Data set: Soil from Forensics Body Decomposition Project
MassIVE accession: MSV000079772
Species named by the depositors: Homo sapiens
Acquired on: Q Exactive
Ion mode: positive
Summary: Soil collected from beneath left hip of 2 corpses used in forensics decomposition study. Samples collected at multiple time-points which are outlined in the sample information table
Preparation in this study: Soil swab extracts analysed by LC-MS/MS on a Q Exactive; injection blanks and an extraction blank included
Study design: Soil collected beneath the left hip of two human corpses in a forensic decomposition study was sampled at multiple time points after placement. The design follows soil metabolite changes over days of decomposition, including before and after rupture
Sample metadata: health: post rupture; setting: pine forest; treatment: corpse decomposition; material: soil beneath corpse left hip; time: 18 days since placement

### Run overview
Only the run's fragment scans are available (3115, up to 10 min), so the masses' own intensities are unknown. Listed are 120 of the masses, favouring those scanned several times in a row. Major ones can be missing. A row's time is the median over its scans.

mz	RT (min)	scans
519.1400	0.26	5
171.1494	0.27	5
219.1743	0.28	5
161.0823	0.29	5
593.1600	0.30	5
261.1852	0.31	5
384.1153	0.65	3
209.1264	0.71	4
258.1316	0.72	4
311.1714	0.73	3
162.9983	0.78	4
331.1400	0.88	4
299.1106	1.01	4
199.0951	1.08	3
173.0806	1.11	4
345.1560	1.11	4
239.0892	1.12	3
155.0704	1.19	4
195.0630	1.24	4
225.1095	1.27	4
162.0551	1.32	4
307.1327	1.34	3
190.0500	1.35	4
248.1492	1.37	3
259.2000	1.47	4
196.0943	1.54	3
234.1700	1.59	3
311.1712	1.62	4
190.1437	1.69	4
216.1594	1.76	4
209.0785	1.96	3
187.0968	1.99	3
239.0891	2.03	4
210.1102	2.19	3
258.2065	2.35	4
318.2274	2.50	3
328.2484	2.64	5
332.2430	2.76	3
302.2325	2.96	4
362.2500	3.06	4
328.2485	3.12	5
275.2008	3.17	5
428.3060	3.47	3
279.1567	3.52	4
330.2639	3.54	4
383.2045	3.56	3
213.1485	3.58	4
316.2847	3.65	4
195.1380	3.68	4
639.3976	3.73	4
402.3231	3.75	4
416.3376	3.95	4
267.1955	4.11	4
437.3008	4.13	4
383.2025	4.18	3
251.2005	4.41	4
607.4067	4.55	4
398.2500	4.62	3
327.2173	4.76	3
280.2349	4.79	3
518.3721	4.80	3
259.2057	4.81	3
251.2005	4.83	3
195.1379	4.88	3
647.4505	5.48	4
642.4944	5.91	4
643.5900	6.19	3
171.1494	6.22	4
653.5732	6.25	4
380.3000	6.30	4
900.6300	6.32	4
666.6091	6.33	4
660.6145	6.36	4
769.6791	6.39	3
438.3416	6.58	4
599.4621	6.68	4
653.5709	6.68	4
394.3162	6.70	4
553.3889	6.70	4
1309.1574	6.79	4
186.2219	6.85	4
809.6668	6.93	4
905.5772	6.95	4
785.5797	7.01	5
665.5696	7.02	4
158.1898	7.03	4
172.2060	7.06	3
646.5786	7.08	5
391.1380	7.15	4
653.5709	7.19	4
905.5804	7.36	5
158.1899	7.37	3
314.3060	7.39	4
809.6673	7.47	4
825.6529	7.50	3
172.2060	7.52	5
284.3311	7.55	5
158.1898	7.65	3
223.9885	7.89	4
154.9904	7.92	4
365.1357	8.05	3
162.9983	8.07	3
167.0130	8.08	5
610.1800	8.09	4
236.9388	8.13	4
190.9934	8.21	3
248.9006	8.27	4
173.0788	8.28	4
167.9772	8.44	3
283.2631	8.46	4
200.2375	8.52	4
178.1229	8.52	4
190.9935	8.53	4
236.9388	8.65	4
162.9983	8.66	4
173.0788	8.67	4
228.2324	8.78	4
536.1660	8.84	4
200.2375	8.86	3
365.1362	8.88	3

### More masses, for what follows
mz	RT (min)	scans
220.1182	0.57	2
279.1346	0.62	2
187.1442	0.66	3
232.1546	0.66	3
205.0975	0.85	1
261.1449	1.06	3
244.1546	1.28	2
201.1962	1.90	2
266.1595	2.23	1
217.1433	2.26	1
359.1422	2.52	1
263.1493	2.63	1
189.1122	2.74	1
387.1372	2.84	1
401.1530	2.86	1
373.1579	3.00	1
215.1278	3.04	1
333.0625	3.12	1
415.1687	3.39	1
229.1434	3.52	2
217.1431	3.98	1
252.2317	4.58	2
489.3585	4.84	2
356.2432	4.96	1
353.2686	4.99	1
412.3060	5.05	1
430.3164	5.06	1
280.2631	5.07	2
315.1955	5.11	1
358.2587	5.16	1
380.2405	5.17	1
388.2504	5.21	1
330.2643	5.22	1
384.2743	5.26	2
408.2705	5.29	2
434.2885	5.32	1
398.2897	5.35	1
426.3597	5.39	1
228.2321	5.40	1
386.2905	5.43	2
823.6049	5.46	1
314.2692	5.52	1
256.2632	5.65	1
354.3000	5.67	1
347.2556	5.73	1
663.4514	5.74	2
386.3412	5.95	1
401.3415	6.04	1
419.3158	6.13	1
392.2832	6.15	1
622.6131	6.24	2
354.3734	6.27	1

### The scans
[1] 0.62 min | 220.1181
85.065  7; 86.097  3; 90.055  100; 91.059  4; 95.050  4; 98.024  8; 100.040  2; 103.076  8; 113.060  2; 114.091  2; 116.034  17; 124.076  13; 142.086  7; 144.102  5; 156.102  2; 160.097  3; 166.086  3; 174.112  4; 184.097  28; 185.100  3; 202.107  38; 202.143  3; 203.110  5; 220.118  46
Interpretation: pantothenic acid, C9H17NO5, [M+H]+, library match (level 2). SMILES CC(C)(CO)C(O)C(=O)NCCC(=O)O.
Peak formulas, by exact mass: 85.065: C5H9O+; 86.097: C5H12N+; 90.055: C3H8NO2+; 95.050: C6H7O+; 98.024: C4H4NO2+; 100.040: C4H6NO2+; 103.076: C5H11O2+; 113.060: C6H9O2+; 116.034: C4H6NO3+; 124.076: C7H10NO+; 142.086: C7H12NO2+; 156.102: C8H14NO2+; 160.097: C7H14NO3+; 166.086: C9H12NO2+; 174.112: C8H16NO3+; 184.097: C9H14NO3+; 202.107: C9H16NO4+; 220.118: C9H18NO5+ (precursor)

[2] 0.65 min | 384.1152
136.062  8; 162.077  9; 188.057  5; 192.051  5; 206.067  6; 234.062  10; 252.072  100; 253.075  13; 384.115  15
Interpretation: [M+H]+, C14H17N5O8, O=C(O)CC(Nc1ncnc2c1ncn2C1OC(CO)C(O)C1O)C(=O)O, S-N6-succinyladenosine [level 2]. Compound class: Nucleosides, nucleotides, and analogues > Purine nucleosides.
Peak formulas, by exact mass: 136.062: C5H6N5+ protonated adenine; 384.115: C14H18N5O8+ (precursor)

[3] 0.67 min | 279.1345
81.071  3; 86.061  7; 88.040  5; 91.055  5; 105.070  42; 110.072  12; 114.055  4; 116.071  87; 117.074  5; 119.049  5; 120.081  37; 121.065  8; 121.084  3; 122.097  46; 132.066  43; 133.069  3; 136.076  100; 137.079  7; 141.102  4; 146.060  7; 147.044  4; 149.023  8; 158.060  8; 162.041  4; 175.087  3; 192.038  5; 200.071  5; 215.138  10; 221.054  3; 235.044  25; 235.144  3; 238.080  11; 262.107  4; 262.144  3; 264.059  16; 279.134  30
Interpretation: Likely tyrosyl-proline, NC(Cc1ccc(O)cc1)C(=O)N1CCCC1C(=O)O or a close isomer (C14H18N2O4, [M+H]+).
Peak formulas, by exact mass: 86.061: C4H8NO+; 88.040: C3H6NO2+; 91.055: C7H7+; 105.070: C8H9+; 114.055: C5H8NO2+; 116.071: C5H10NO2+; 119.049: C8H7O+; 120.081: C8H10N+; 121.065: C8H9O+; 122.097: C8H12N+; 132.066: C5H10NO3+; 136.076: C8H10NO+; 146.060: C9H8NO+; 149.023: C8H5O3+; 158.060: C10H8NO+; 200.071: C12H10NO2+; 279.134: C14H19N2O4+ (precursor)
Possible structures for C14H18N2O4 [M+H]+ (probability): tyrosyl-proline, NC(Cc1ccc(O)cc1)C(=O)N1CCCC1C(=O)O (0.43); not listed (0.57)

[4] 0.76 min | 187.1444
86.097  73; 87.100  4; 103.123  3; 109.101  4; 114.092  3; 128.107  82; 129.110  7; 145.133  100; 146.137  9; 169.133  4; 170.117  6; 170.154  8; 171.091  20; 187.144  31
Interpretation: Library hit: N-(5-acetamidopentyl)acetamide; C9H18N2O2; [M+H]+; CC(=O)NCCCCCNC(C)=O. Belongs to Organic acids and derivatives / Carboxylic acids and derivatives.
Peak formulas, by exact mass: 86.097: C5H12N+; 103.123: C5H15N2+; 114.092: C6H12NO+; 128.107: C7H14NO+; 145.133: C7H17N2O+; 169.133: C9H17N2O+; 187.144: C9H19N2O2+ (precursor)

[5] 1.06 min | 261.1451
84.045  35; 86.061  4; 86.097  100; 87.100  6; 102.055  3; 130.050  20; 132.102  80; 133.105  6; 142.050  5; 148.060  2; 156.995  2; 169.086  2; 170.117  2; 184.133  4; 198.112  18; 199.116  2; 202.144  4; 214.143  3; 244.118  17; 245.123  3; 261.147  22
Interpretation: C11H20N2O5, seen as [M+H]+. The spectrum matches gamma-Glutamylleucine, CC(C)CC(NC(=O)CCC(N)C(=O)O)C(=O)O (MSI level 2). Stereochemistry is not determined. Class: Carboxylic acids and derivatives.
Peak formulas, by exact mass: 84.045: C4H6NO+; 86.061: C4H8NO+; 86.097: C5H12N+; 102.055: C4H8NO2+; 130.050: C5H8NO3+; 132.102: C6H14NO2+; 142.050: C6H8NO3+; 169.086: C9H13O3+; 170.117: C9H16NO2+; 198.112: C10H16NO3+; 244.118: C11H18NO5+; 261.147: C11H21N2O5+ (precursor)

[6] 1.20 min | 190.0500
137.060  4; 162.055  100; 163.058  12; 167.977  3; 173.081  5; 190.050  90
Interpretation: Likely Kynurenic acid, O=C(O)c1cc(=O)c2ccccc2[nH]1 (C10H7NO3, [M+H]+). Class: Quinolines and derivatives. A better scan would help confirm this.
Peak formulas, by exact mass: 162.055: C9H8NO2+; 190.050: C10H8NO3+ (precursor)
Possible structures for C10H7NO3 [M+H]+ (probability): Kynurenic acid, O=C(O)c1cc(=O)c2ccccc2[nH]1 (0.72); not listed (0.28)

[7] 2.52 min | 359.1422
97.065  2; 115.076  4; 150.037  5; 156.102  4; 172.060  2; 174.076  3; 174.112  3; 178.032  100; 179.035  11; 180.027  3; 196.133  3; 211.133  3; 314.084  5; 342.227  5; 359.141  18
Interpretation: [M+H]+ of C19H22N2O3S; best candidate, uncertain: Deacetyl-O-demethyldiltiazem, CN(C)CCN1C(=O)C(O)C(c2ccc(O)cc2)Sc2ccccc21. Class: Benzothiazepines.
Peak formulas, by exact mass: 150.037: C8H8NS+; 156.102: C8H14NO2+; 178.032: C9H8NOS+; 314.084: C17H16NO3S+; 359.141: C19H23N2O3S+ (precursor)
Possible structures for C19H22N2O3S [M+H]+ (probability): Deacetyl-O-demethyldiltiazem, CN(C)CCN1C(=O)C(O)C(c2ccc(O)cc2)Sc2ccccc21 (0.69); not listed (0.31)

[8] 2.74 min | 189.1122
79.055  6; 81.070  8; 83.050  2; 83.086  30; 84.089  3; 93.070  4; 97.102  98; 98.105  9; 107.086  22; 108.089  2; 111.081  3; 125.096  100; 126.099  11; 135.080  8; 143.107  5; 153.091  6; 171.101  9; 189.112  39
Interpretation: Azelaic acid, C9H16O4, [M+H]+, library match (level 2). SMILES C(CCCCC(=O)O)CCC(=O)O Lipid shorthand: FA 9:1;O2. (Fatty Acyls).
Peak formulas, by exact mass: 79.055: C6H7+; 81.070: C6H9+; 83.050: C5H7O+; 83.086: C6H11+; 93.070: C7H9+; 97.102: C7H13+; 107.086: C8H11+; 111.081: C7H11O+; 135.080: C9H11O+; 143.107: C8H15O2+; 153.091: C9H13O2+; 171.101: C9H15O3+; 189.112: C9H17O4+ (precursor)

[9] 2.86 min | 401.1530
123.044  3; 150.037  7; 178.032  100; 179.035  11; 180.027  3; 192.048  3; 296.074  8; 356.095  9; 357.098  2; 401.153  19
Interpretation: [M+H]+ of C21H24N2O4S; best candidate, uncertain: CC(=O)OC1C(=O)N(CCN(C)C)c2ccccc2SC1c1ccc(O)cc1. Class: Benzothiazepines.
Peak formulas, by exact mass: 150.037: C8H8NS+; 178.032: C9H8NOS+; 296.074: C17H14NO2S+; 356.095: C19H18NO4S+; 401.153: C21H25N2O4S+ (precursor)
Possible structures for C21H24N2O4S [M+H]+ (probability): CC(=O)OC1C(=O)N(CCN(C)C)c2ccccc2SC1c1ccc(O)cc1 (0.56); N-Desmethyl Diltiazem, CNCCN1C(=O)C(OC(C)=O)C(c2ccc(OC)cc2)Sc2ccccc21 (0.13); not listed (0.31)

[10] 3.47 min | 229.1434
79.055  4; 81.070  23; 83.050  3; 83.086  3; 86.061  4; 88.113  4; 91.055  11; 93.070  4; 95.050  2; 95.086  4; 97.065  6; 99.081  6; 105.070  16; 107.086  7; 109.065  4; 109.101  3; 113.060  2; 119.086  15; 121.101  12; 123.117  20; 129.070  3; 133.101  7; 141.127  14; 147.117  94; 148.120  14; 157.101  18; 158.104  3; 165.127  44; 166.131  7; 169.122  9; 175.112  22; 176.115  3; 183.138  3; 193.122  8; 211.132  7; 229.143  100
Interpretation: [M+H]+ of C12H20O4. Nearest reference: FA 12:2;O2; the fit is partial.
Peak formulas, by exact mass: 79.055: C6H7+; 81.070: C6H9+; 83.050: C5H7O+; 83.086: C6H11+; 91.055: C7H7+; 93.070: C7H9+; 95.050: C6H7O+; 95.086: C7H11+; 97.065: C6H9O+; 99.081: C6H11O+; 105.070: C8H9+; 107.086: C8H11+; 109.065: C7H9O+; 109.101: C8H13+; 113.060: C6H9O2+; 119.086: C9H11+; 123.117: C9H15+; 129.070: C10H9+; 147.117: C11H15+; 157.101: C12H13+; 165.127: C11H17O+; 175.112: C12H15O+; 183.138: C11H19O2+; 193.122: C12H17O2+; 229.143: C12H21O4+ (precursor)

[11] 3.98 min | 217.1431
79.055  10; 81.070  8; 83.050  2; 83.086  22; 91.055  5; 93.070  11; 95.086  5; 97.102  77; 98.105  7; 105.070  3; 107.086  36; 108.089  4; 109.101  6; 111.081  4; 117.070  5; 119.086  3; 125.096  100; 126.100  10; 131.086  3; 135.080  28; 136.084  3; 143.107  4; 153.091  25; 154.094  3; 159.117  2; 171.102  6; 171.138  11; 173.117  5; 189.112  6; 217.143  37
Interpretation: [M+H]+ of C11H20O4; best candidate, uncertain: azelaic acid monoethyl ester, CCOC(=O)CCCCCCCC(=O)O.
Peak formulas, by exact mass: 79.055: C6H7+; 81.070: C6H9+; 83.086: C6H11+; 91.055: C7H7+; 93.070: C7H9+; 95.086: C7H11+; 97.102: C7H13+; 107.086: C8H11+; 109.101: C8H13+; 117.070: C9H9+; 135.080: C9H11O+; 143.107: C8H15O2+; 153.091: C9H13O2+; 171.102: C9H15O3+; 171.138: C10H19O2+; 173.117: C9H17O3+; 189.112: C9H17O4+; 217.143: C11H21O4+ (precursor)
Possible structures for C11H20O4 [M+H]+ (probability): azelaic acid monoethyl ester, CCOC(=O)CCCCCCCC(=O)O (0.55); Undecanedioic acid, O=C(O)CCCCCCCCCC(=O)O (0.03); not listed (0.42)

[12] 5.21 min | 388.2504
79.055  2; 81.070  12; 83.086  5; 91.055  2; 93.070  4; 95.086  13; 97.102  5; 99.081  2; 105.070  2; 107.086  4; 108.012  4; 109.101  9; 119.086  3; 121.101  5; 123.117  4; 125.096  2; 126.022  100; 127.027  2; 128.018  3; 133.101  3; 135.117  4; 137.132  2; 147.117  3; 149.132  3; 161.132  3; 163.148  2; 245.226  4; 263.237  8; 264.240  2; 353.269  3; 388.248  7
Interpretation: Lipid FA 18:2 amide of taurine (C20H37NO4S, [M+H]+), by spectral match. Double-bond position and branching are not determined.
Peak formulas, by exact mass: 79.055: C6H7+; 81.070: C6H9+; 83.086: C6H11+; 91.055: C7H7+; 93.070: C7H9+; 95.086: C7H11+; 97.102: C7H13+; 105.070: C8H9+; 107.086: C8H11+; 108.012: C2H6NO2S+; 109.101: C8H13+; 119.086: C9H11+; 123.117: C9H15+; 126.022: C2H8NO3S+; 137.132: C10H17+; 147.117: C11H15+; 149.132: C11H17+; 161.132: C12H17+; 163.148: C12H19+; 245.226: C18H29+; 263.237: C18H31O+

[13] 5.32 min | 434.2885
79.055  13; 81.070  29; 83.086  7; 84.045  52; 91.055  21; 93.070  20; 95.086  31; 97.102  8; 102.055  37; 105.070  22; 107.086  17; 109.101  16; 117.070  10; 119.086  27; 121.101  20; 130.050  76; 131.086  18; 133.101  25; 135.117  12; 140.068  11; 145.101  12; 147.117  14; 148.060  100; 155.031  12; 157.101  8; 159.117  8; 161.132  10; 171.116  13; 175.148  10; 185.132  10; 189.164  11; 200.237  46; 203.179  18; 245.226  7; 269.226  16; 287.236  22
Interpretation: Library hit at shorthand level: FA 20:4 amide of glutamic acid | C25H39NO5 | [M+H]+. The chain is known only by its carbons and double bonds.
Peak formulas, by exact mass: 79.055: C6H7+; 81.070: C6H9+; 83.086: C6H11+; 84.045: C4H6NO+; 91.055: C7H7+; 93.070: C7H9+; 95.086: C7H11+; 97.102: C7H13+; 102.055: C4H8NO2+; 105.070: C8H9+; 107.086: C8H11+; 109.101: C8H13+; 117.070: C9H9+; 119.086: C9H11+; 130.050: C5H8NO3+; 131.086: C10H11+; 145.101: C11H13+; 147.117: C11H15+; 148.060: C5H10NO4+; 157.101: C12H13+; 159.117: C12H15+; 161.132: C12H17+; 171.116: C13H15+; 175.148: C13H19+; 185.132: C14H17+; 189.164: C14H21+; 200.237: C13H30N+; 203.179: C15H23+; 245.226: C18H29+; 269.226: C20H29+; 287.236: C20H31O+

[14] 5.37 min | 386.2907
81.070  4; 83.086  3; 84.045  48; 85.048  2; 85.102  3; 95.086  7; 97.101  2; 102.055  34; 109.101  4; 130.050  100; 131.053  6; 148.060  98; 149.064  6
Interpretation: Level 2: C21H39NO5 | [M+H]+ | CCCCCCCCCCCCCCCC(=O)NC(CCC(=O)O)C(=O)O Branching and double-bond position are not determined by this spectrum.
Peak formulas, by exact mass: 81.070: C6H9+; 83.086: C6H11+; 84.045: C4H6NO+; 85.102: C6H13+; 95.086: C7H11+; 97.101: C7H13+; 102.055: C4H8NO2+; 109.101: C8H13+; 130.050: C5H8NO3+; 148.060: C5H10NO4+

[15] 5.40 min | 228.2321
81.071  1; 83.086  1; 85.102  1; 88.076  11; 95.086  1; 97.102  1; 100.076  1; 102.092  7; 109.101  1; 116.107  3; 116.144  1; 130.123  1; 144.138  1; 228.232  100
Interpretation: Likely Tetradecanamide, CCCCCCCCCCCCCC(N)=O or a close isomer (C14H29NO, [M+H]+). Class: Fatty Acyls.
Peak formulas, by exact mass: 81.071: C6H9+; 83.086: C6H11+; 85.102: C6H13+; 88.076: C4H10NO+; 95.086: C7H11+; 97.102: C7H13+; 100.076: C5H10NO+; 102.092: C5H12NO+; 109.101: C8H13+; 116.107: C6H14NO+; 116.144: C7H18N+; 130.123: C7H16NO+; 144.138: C8H18NO+; 228.232: C14H30NO+ (precursor)

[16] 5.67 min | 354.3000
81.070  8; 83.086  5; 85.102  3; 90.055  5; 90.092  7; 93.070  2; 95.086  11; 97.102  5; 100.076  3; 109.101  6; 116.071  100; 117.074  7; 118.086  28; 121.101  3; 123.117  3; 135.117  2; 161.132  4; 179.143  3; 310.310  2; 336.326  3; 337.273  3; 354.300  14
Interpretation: Tentatively N-Palmitoyl proline, CCCCCCCCCCCCCCCC(=O)N1CCCC1C(=O)O or a related isomer (C21H39NO3, [M+H]+). Class: Carboxylic acids and derivatives.
Peak formulas, by exact mass: 81.070: C6H9+; 83.086: C6H11+; 90.055: C3H8NO2+; 90.092: C4H12NO+; 95.086: C7H11+; 97.102: C7H13+; 109.101: C8H13+; 116.071: C5H10NO2+; 118.086: C5H12NO2+; 354.300: C21H40NO3+ (precursor)

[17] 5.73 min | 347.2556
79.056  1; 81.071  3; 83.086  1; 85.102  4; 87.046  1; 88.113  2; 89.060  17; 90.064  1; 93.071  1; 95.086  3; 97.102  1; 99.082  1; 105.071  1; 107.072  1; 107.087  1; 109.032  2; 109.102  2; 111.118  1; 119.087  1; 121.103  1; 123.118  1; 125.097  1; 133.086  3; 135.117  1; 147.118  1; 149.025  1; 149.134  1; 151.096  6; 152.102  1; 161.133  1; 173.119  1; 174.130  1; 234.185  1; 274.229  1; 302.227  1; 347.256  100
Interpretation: A weak lead: FA 18:2;O ethyl ester, C20H36O3, [M+Na]+. Another ion of the same compound would help confirm this.
Peak formulas, by exact mass: 81.071: C6H9+; 83.086: C6H11+; 85.102: C6H13+; 95.086: C7H11+; 97.102: C7H13+; 109.102: C8H13+; 347.256: C20H36NaO3+ (precursor)

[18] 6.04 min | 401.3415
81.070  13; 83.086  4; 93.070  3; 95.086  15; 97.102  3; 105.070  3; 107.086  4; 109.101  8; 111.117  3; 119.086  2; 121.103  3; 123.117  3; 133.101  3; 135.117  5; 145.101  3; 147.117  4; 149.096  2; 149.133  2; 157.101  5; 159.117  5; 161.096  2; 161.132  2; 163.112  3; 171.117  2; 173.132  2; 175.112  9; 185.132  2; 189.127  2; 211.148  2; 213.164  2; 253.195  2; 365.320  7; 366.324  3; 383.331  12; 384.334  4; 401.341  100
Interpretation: [M+H]+ of 7-Oxocholesterol (C27H44O2); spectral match. CC(C)CCCC(C)C1CCC2C3C(=O)C=C4CC(O)CCC4(C)C3CCC12C Ambiguous: Calcidiol (C=C1CCC(O)CC1=CC=C1CCCC2(C)C1CCC2C(C)CCCC(C)(C)O) fits too.
Peak formulas, by exact mass: 81.070: C6H9+; 83.086: C6H11+; 93.070: C7H9+; 95.086: C7H11+; 105.070: C8H9+; 107.086: C8H11+; 109.101: C8H13+; 119.086: C9H11+; 123.117: C9H15+; 145.101: C11H13+; 147.117: C11H15+; 149.096: C10H13O+; 149.133: C11H17+; 157.101: C12H13+; 159.117: C12H15+; 161.096: C11H13O+; 163.112: C11H15O+; 171.117: C13H15+; 173.132: C13H17+; 175.112: C12H15O+; 185.132: C14H17+; 189.127: C13H17O+; 211.148: C16H19+; 213.164: C16H21+; 365.320: C27H41+; 383.331: C27H43O+; 401.341: C27H45O2+ (precursor)

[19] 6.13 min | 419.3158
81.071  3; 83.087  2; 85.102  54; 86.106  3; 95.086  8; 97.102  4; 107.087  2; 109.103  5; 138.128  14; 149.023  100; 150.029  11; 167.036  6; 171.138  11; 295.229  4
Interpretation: Tentatively Diisononyl phthalate, CC(C)CCCCCCOC(=O)c1ccccc1C(=O)OCCCCCCC(C)C or a related isomer (C26H42O4, [M+H]+). Class: Benzene and substituted derivatives.
Peak formulas, by exact mass: 85.102: C6H13+; 95.086: C7H11+; 97.102: C7H13+; 149.023: C8H5O3+; 171.138: C10H19O2+

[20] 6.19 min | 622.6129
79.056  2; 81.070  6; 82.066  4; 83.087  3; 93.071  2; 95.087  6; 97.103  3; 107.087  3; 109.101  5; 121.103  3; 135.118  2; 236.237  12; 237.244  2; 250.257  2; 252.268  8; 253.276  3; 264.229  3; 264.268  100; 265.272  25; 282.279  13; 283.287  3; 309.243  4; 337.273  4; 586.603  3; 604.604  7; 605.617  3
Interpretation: Fragments are those of a ceramide. Mass fits Cer 18:1;O2/22:0, C40H79NO3, as [M+H]+. Double-bond positions are not determined.
Peak formulas, by exact mass: 81.070: C6H9+; 109.101: C8H13+; 236.237: C16H30N+; 252.268: C17H34N+; 264.268: C18H34N+; 282.279: C18H36NO+; 309.243: C19H33O3+; 604.604: C40H78NO2+

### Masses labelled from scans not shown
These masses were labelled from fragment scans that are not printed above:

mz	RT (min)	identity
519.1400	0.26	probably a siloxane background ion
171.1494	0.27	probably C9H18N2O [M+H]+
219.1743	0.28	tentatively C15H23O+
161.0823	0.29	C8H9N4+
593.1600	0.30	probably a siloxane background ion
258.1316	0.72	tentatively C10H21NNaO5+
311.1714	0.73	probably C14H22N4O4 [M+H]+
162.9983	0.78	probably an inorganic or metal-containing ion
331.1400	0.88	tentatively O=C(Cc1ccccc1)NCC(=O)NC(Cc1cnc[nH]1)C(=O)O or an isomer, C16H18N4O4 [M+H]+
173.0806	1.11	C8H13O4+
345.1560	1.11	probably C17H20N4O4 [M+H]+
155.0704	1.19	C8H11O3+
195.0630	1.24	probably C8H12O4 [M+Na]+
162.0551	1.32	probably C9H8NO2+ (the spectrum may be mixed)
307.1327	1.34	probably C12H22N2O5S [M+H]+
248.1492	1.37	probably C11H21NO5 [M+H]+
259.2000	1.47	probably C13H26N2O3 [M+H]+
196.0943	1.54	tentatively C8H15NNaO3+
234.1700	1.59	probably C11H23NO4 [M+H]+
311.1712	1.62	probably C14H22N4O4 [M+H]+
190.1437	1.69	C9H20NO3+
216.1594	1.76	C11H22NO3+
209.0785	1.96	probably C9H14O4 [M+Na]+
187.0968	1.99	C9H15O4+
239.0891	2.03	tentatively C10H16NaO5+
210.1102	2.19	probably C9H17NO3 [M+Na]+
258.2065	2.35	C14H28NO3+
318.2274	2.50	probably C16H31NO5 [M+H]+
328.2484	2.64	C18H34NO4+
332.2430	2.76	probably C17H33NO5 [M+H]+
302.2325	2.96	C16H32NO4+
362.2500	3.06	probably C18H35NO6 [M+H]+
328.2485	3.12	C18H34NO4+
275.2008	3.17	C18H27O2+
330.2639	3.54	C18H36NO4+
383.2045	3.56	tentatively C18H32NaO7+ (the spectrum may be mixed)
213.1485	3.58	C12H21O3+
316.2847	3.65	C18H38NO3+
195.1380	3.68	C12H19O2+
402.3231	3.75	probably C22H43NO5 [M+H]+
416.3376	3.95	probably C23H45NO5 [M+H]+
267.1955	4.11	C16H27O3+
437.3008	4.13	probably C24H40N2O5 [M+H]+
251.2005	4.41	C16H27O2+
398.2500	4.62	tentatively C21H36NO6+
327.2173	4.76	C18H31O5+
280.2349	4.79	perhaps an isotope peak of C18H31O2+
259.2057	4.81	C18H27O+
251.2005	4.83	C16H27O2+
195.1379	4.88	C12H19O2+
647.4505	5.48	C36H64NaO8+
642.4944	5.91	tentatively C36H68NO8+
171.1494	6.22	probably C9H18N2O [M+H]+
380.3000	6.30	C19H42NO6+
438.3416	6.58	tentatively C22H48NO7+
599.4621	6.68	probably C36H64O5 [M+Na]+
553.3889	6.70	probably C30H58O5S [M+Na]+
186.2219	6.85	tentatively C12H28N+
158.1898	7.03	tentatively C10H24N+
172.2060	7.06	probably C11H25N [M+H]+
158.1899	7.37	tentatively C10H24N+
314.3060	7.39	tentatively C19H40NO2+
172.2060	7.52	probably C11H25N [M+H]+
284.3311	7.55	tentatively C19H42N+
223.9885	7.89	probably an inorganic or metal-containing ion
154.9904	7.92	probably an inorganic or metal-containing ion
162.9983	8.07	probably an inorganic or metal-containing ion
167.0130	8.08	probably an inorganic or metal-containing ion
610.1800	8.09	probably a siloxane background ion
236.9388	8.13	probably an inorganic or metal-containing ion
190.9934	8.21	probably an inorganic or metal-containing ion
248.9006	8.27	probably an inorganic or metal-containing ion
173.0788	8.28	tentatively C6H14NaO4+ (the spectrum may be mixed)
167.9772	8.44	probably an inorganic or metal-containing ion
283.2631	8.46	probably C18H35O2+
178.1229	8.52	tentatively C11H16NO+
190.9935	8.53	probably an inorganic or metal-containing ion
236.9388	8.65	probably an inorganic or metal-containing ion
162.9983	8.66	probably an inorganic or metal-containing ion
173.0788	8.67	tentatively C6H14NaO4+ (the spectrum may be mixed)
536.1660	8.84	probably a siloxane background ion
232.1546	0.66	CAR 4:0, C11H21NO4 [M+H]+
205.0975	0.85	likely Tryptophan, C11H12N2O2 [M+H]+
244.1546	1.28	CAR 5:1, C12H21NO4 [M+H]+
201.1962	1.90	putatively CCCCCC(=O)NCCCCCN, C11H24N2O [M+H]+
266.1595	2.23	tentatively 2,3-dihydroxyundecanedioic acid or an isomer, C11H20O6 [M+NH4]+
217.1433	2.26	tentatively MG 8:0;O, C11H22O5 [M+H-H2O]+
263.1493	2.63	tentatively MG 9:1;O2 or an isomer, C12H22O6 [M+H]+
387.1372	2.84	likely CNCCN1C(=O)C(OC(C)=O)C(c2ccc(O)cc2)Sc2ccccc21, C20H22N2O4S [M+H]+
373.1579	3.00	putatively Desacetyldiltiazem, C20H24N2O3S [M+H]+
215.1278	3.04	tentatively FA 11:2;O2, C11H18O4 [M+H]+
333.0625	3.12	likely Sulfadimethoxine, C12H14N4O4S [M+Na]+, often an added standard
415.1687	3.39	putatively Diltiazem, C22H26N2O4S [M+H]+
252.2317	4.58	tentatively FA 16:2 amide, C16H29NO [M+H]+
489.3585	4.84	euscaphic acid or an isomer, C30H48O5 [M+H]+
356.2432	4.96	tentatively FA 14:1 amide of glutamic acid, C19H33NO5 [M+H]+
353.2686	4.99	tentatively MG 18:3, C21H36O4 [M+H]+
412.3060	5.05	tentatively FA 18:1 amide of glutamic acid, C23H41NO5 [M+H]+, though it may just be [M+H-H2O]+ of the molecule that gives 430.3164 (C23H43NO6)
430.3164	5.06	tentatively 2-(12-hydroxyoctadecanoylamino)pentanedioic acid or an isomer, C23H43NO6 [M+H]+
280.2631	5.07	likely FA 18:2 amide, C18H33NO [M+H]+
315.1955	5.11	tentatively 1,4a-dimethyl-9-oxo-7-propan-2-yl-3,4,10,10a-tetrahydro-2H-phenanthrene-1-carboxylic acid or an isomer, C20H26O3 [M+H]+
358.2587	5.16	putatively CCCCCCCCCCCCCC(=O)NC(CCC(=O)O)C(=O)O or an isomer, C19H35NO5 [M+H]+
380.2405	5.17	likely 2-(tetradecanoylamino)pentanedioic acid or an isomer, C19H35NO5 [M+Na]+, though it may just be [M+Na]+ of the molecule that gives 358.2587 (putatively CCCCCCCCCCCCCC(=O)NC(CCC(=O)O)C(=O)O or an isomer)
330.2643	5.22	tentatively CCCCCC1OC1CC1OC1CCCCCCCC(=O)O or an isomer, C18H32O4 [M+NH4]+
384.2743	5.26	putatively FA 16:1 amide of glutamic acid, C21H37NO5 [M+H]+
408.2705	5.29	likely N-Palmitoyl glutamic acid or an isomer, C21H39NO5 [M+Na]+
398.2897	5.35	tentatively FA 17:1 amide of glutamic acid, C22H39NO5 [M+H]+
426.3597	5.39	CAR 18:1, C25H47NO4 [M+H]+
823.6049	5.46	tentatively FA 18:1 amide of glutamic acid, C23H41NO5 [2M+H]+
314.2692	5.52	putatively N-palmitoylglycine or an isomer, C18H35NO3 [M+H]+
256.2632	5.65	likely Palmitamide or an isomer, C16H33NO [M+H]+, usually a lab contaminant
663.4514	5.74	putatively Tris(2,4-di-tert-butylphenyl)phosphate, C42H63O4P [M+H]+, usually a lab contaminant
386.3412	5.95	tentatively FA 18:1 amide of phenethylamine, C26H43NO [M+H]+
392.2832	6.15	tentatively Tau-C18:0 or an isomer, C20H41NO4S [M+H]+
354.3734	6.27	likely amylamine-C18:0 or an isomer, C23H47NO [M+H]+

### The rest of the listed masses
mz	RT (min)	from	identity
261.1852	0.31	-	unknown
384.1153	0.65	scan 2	putatively S-N6-succinyladenosine, C14H17N5O8 [M+H]+
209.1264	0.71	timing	probably [M+Na]+ of the molecule that gives 187.1442 (putatively N-(5-acetamidopentyl)acetamide)
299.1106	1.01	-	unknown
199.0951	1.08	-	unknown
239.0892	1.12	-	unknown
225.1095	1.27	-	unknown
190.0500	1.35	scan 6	likely Kynurenic acid, C10H7NO3 [M+H]+
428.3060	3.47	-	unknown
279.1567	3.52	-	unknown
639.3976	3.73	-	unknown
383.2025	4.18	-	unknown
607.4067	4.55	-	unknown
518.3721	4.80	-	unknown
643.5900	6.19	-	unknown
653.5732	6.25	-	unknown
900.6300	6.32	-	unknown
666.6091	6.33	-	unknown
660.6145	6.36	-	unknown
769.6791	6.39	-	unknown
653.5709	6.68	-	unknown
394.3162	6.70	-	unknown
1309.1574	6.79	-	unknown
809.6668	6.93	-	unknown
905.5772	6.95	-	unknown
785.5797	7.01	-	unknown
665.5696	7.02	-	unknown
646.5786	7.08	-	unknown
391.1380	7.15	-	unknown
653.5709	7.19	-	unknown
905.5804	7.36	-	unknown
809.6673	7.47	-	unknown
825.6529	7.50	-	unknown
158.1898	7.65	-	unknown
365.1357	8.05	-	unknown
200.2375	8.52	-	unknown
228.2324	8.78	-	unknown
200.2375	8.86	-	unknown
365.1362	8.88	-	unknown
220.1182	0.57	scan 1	putatively pantothenic acid, C9H17NO5 [M+H]+
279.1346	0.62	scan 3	likely tyrosyl-proline or an isomer, C14H18N2O4 [M+H]+
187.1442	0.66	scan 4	putatively N-(5-acetamidopentyl)acetamide, C9H18N2O2 [M+H]+
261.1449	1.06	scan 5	putatively gamma-Glutamylleucine or an isomer, C11H20N2O5 [M+H]+
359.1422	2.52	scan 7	tentatively Deacetyl-O-demethyldiltiazem, C19H22N2O3S [M+H]+
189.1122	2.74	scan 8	putatively Azelaic acid, C9H16O4 [M+H]+
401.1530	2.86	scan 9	tentatively CC(=O)OC1C(=O)N(CCN(C)C)c2ccccc2SC1c1ccc(O)cc1, C21H24N2O4S [M+H]+
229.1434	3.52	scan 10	tentatively FA 12:2;O2 or an isomer, C12H20O4 [M+H]+
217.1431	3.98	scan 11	tentatively azelaic acid monoethyl ester, C11H20O4 [M+H]+
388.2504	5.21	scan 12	putatively FA 18:2 amide of taurine, C20H37NO4S [M+H]+
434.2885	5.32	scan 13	putatively FA 20:4 amide of glutamic acid, C25H39NO5 [M+H]+
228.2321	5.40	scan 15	likely Tetradecanamide or an isomer, C14H29NO [M+H]+, usually a lab contaminant
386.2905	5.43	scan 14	putatively CCCCCCCCCCCCCCCC(=O)NC(CCC(=O)O)C(=O)O or an isomer, C21H39NO5 [M+H]+
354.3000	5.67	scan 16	tentatively N-Palmitoyl proline or an isomer, C21H39NO3 [M+H]+
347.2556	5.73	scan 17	tentatively FA 18:2;O ethyl ester, C20H36O3 [M+Na]+
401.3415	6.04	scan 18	putatively 7-Oxocholesterol or an isomer, C27H44O2 [M+H]+
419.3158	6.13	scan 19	tentatively Diisononyl phthalate or an isomer, C26H42O4 [M+H]+, usually a lab contaminant
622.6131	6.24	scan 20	Cer 18:1;O2/22:0, C40H79NO3 [M+H]+

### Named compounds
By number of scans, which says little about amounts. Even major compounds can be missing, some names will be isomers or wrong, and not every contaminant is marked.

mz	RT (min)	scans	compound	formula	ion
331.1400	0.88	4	tentatively O=C(Cc1ccccc1)NCC(=O)NC(Cc1cnc[nH]1)C(=O)O or an isomer	C16H18N4O4	[M+H]+
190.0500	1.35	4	likely Kynurenic acid	C10H7NO3	[M+H]+
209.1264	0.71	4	putatively N-(5-acetamidopentyl)acetamide	C9H18N2O2	probably [M+Na]+
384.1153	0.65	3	putatively S-N6-succinyladenosine	C14H17N5O8	[M+H]+
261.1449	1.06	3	putatively gamma-Glutamylleucine or an isomer	C11H20N2O5	[M+H]+
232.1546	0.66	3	CAR 4:0	C11H21NO4	[M+H]+
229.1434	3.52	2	tentatively FA 12:2;O2 or an isomer	C12H20O4	[M+H]+
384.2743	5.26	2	putatively FA 16:1 amide of glutamic acid	C21H37NO5	[M+H]+
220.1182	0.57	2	putatively pantothenic acid	C9H17NO5	[M+H]+
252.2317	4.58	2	tentatively FA 16:2 amide	C16H29NO	[M+H]+
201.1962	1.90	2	putatively CCCCCC(=O)NCCCCCN	C11H24N2O	[M+H]+
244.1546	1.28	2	CAR 5:1	C12H21NO4	[M+H]+
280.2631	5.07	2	likely FA 18:2 amide	C18H33NO	[M+H]+
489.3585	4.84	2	euscaphic acid or an isomer	C30H48O5	[M+H]+
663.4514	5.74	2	putatively Tris(2,4-di-tert-butylphenyl)phosphate, usually a lab contaminant	C42H63O4P	[M+H]+
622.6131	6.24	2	Cer 18:1;O2/22:0	C40H79NO3	[M+H]+
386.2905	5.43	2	putatively CCCCCCCCCCCCCCCC(=O)NC(CCC(=O)O)C(=O)O or an isomer	C21H39NO5	[M+H]+
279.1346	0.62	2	likely tyrosyl-proline or an isomer	C14H18N2O4	[M+H]+
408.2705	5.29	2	likely N-Palmitoyl glutamic acid or an isomer	C21H39NO5	[M+Na]+
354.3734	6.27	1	likely amylamine-C18:0 or an isomer	C23H47NO	[M+H]+
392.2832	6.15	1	tentatively Tau-C18:0 or an isomer	C20H41NO4S	[M+H]+
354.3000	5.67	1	tentatively N-Palmitoyl proline or an isomer	C21H39NO3	[M+H]+
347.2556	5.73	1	tentatively FA 18:2;O ethyl ester	C20H36O3	[M+Na]+
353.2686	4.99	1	tentatively MG 18:3	C21H36O4	[M+H]+
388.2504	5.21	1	putatively FA 18:2 amide of taurine	C20H37NO4S	[M+H]+
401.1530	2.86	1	tentatively CC(=O)OC1C(=O)N(CCN(C)C)c2ccccc2SC1c1ccc(O)cc1	C21H24N2O4S	[M+H]+
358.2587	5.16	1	putatively CCCCCCCCCCCCCC(=O)NC(CCC(=O)O)C(=O)O or an isomer	C19H35NO5	[M+H]+
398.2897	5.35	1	tentatively FA 17:1 amide of glutamic acid	C22H39NO5	[M+H]+
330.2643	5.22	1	tentatively CCCCCC1OC1CC1OC1CCCCCCCC(=O)O or an isomer	C18H32O4	[M+NH4]+
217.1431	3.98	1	tentatively azelaic acid monoethyl ester	C11H20O4	[M+H]+
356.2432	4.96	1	tentatively FA 14:1 amide of glutamic acid	C19H33NO5	[M+H]+
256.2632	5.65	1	likely Palmitamide or an isomer, usually a lab contaminant	C16H33NO	[M+H]+
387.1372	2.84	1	likely CNCCN1C(=O)C(OC(C)=O)C(c2ccc(O)cc2)Sc2ccccc21	C20H22N2O4S	[M+H]+
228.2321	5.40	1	likely Tetradecanamide or an isomer, usually a lab contaminant	C14H29NO	[M+H]+
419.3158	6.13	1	tentatively Diisononyl phthalate or an isomer, usually a lab contaminant	C26H42O4	[M+H]+
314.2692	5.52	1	putatively N-palmitoylglycine or an isomer	C18H35NO3	[M+H]+
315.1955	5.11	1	tentatively 1,4a-dimethyl-9-oxo-7-propan-2-yl-3,4,10,10a-tetrahydro-2H-phenanthrene-1-carboxylic acid or an isomer	C20H26O3	[M+H]+
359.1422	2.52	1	tentatively Deacetyl-O-demethyldiltiazem	C19H22N2O3S	[M+H]+
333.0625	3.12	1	likely Sulfadimethoxine, often an added standard	C12H14N4O4S	[M+Na]+
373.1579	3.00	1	putatively Desacetyldiltiazem	C20H24N2O3S	[M+H]+
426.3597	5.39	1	CAR 18:1	C25H47NO4	[M+H]+
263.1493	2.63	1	tentatively MG 9:1;O2 or an isomer	C12H22O6	[M+H]+
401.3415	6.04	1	putatively 7-Oxocholesterol or an isomer	C27H44O2	[M+H]+
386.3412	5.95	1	tentatively FA 18:1 amide of phenethylamine	C26H43NO	[M+H]+
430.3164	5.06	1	tentatively 2-(12-hydroxyoctadecanoylamino)pentanedioic acid or an isomer	C23H43NO6	[M+H]+
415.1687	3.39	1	putatively Diltiazem	C22H26N2O4S	[M+H]+
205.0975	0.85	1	likely Tryptophan	C11H12N2O2	[M+H]+
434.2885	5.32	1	putatively FA 20:4 amide of glutamic acid	C25H39NO5	[M+H]+
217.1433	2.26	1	tentatively MG 8:0;O	C11H22O5	[M+H-H2O]+
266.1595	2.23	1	tentatively 2,3-dihydroxyundecanedioic acid or an isomer	C11H20O6	[M+NH4]+
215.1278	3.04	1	tentatively FA 11:2;O2	C11H18O4	[M+H]+
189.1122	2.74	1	putatively Azelaic acid	C9H16O4	[M+H]+
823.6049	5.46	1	tentatively FA 18:1 amide of glutamic acid	C23H41NO5	[2M+H]+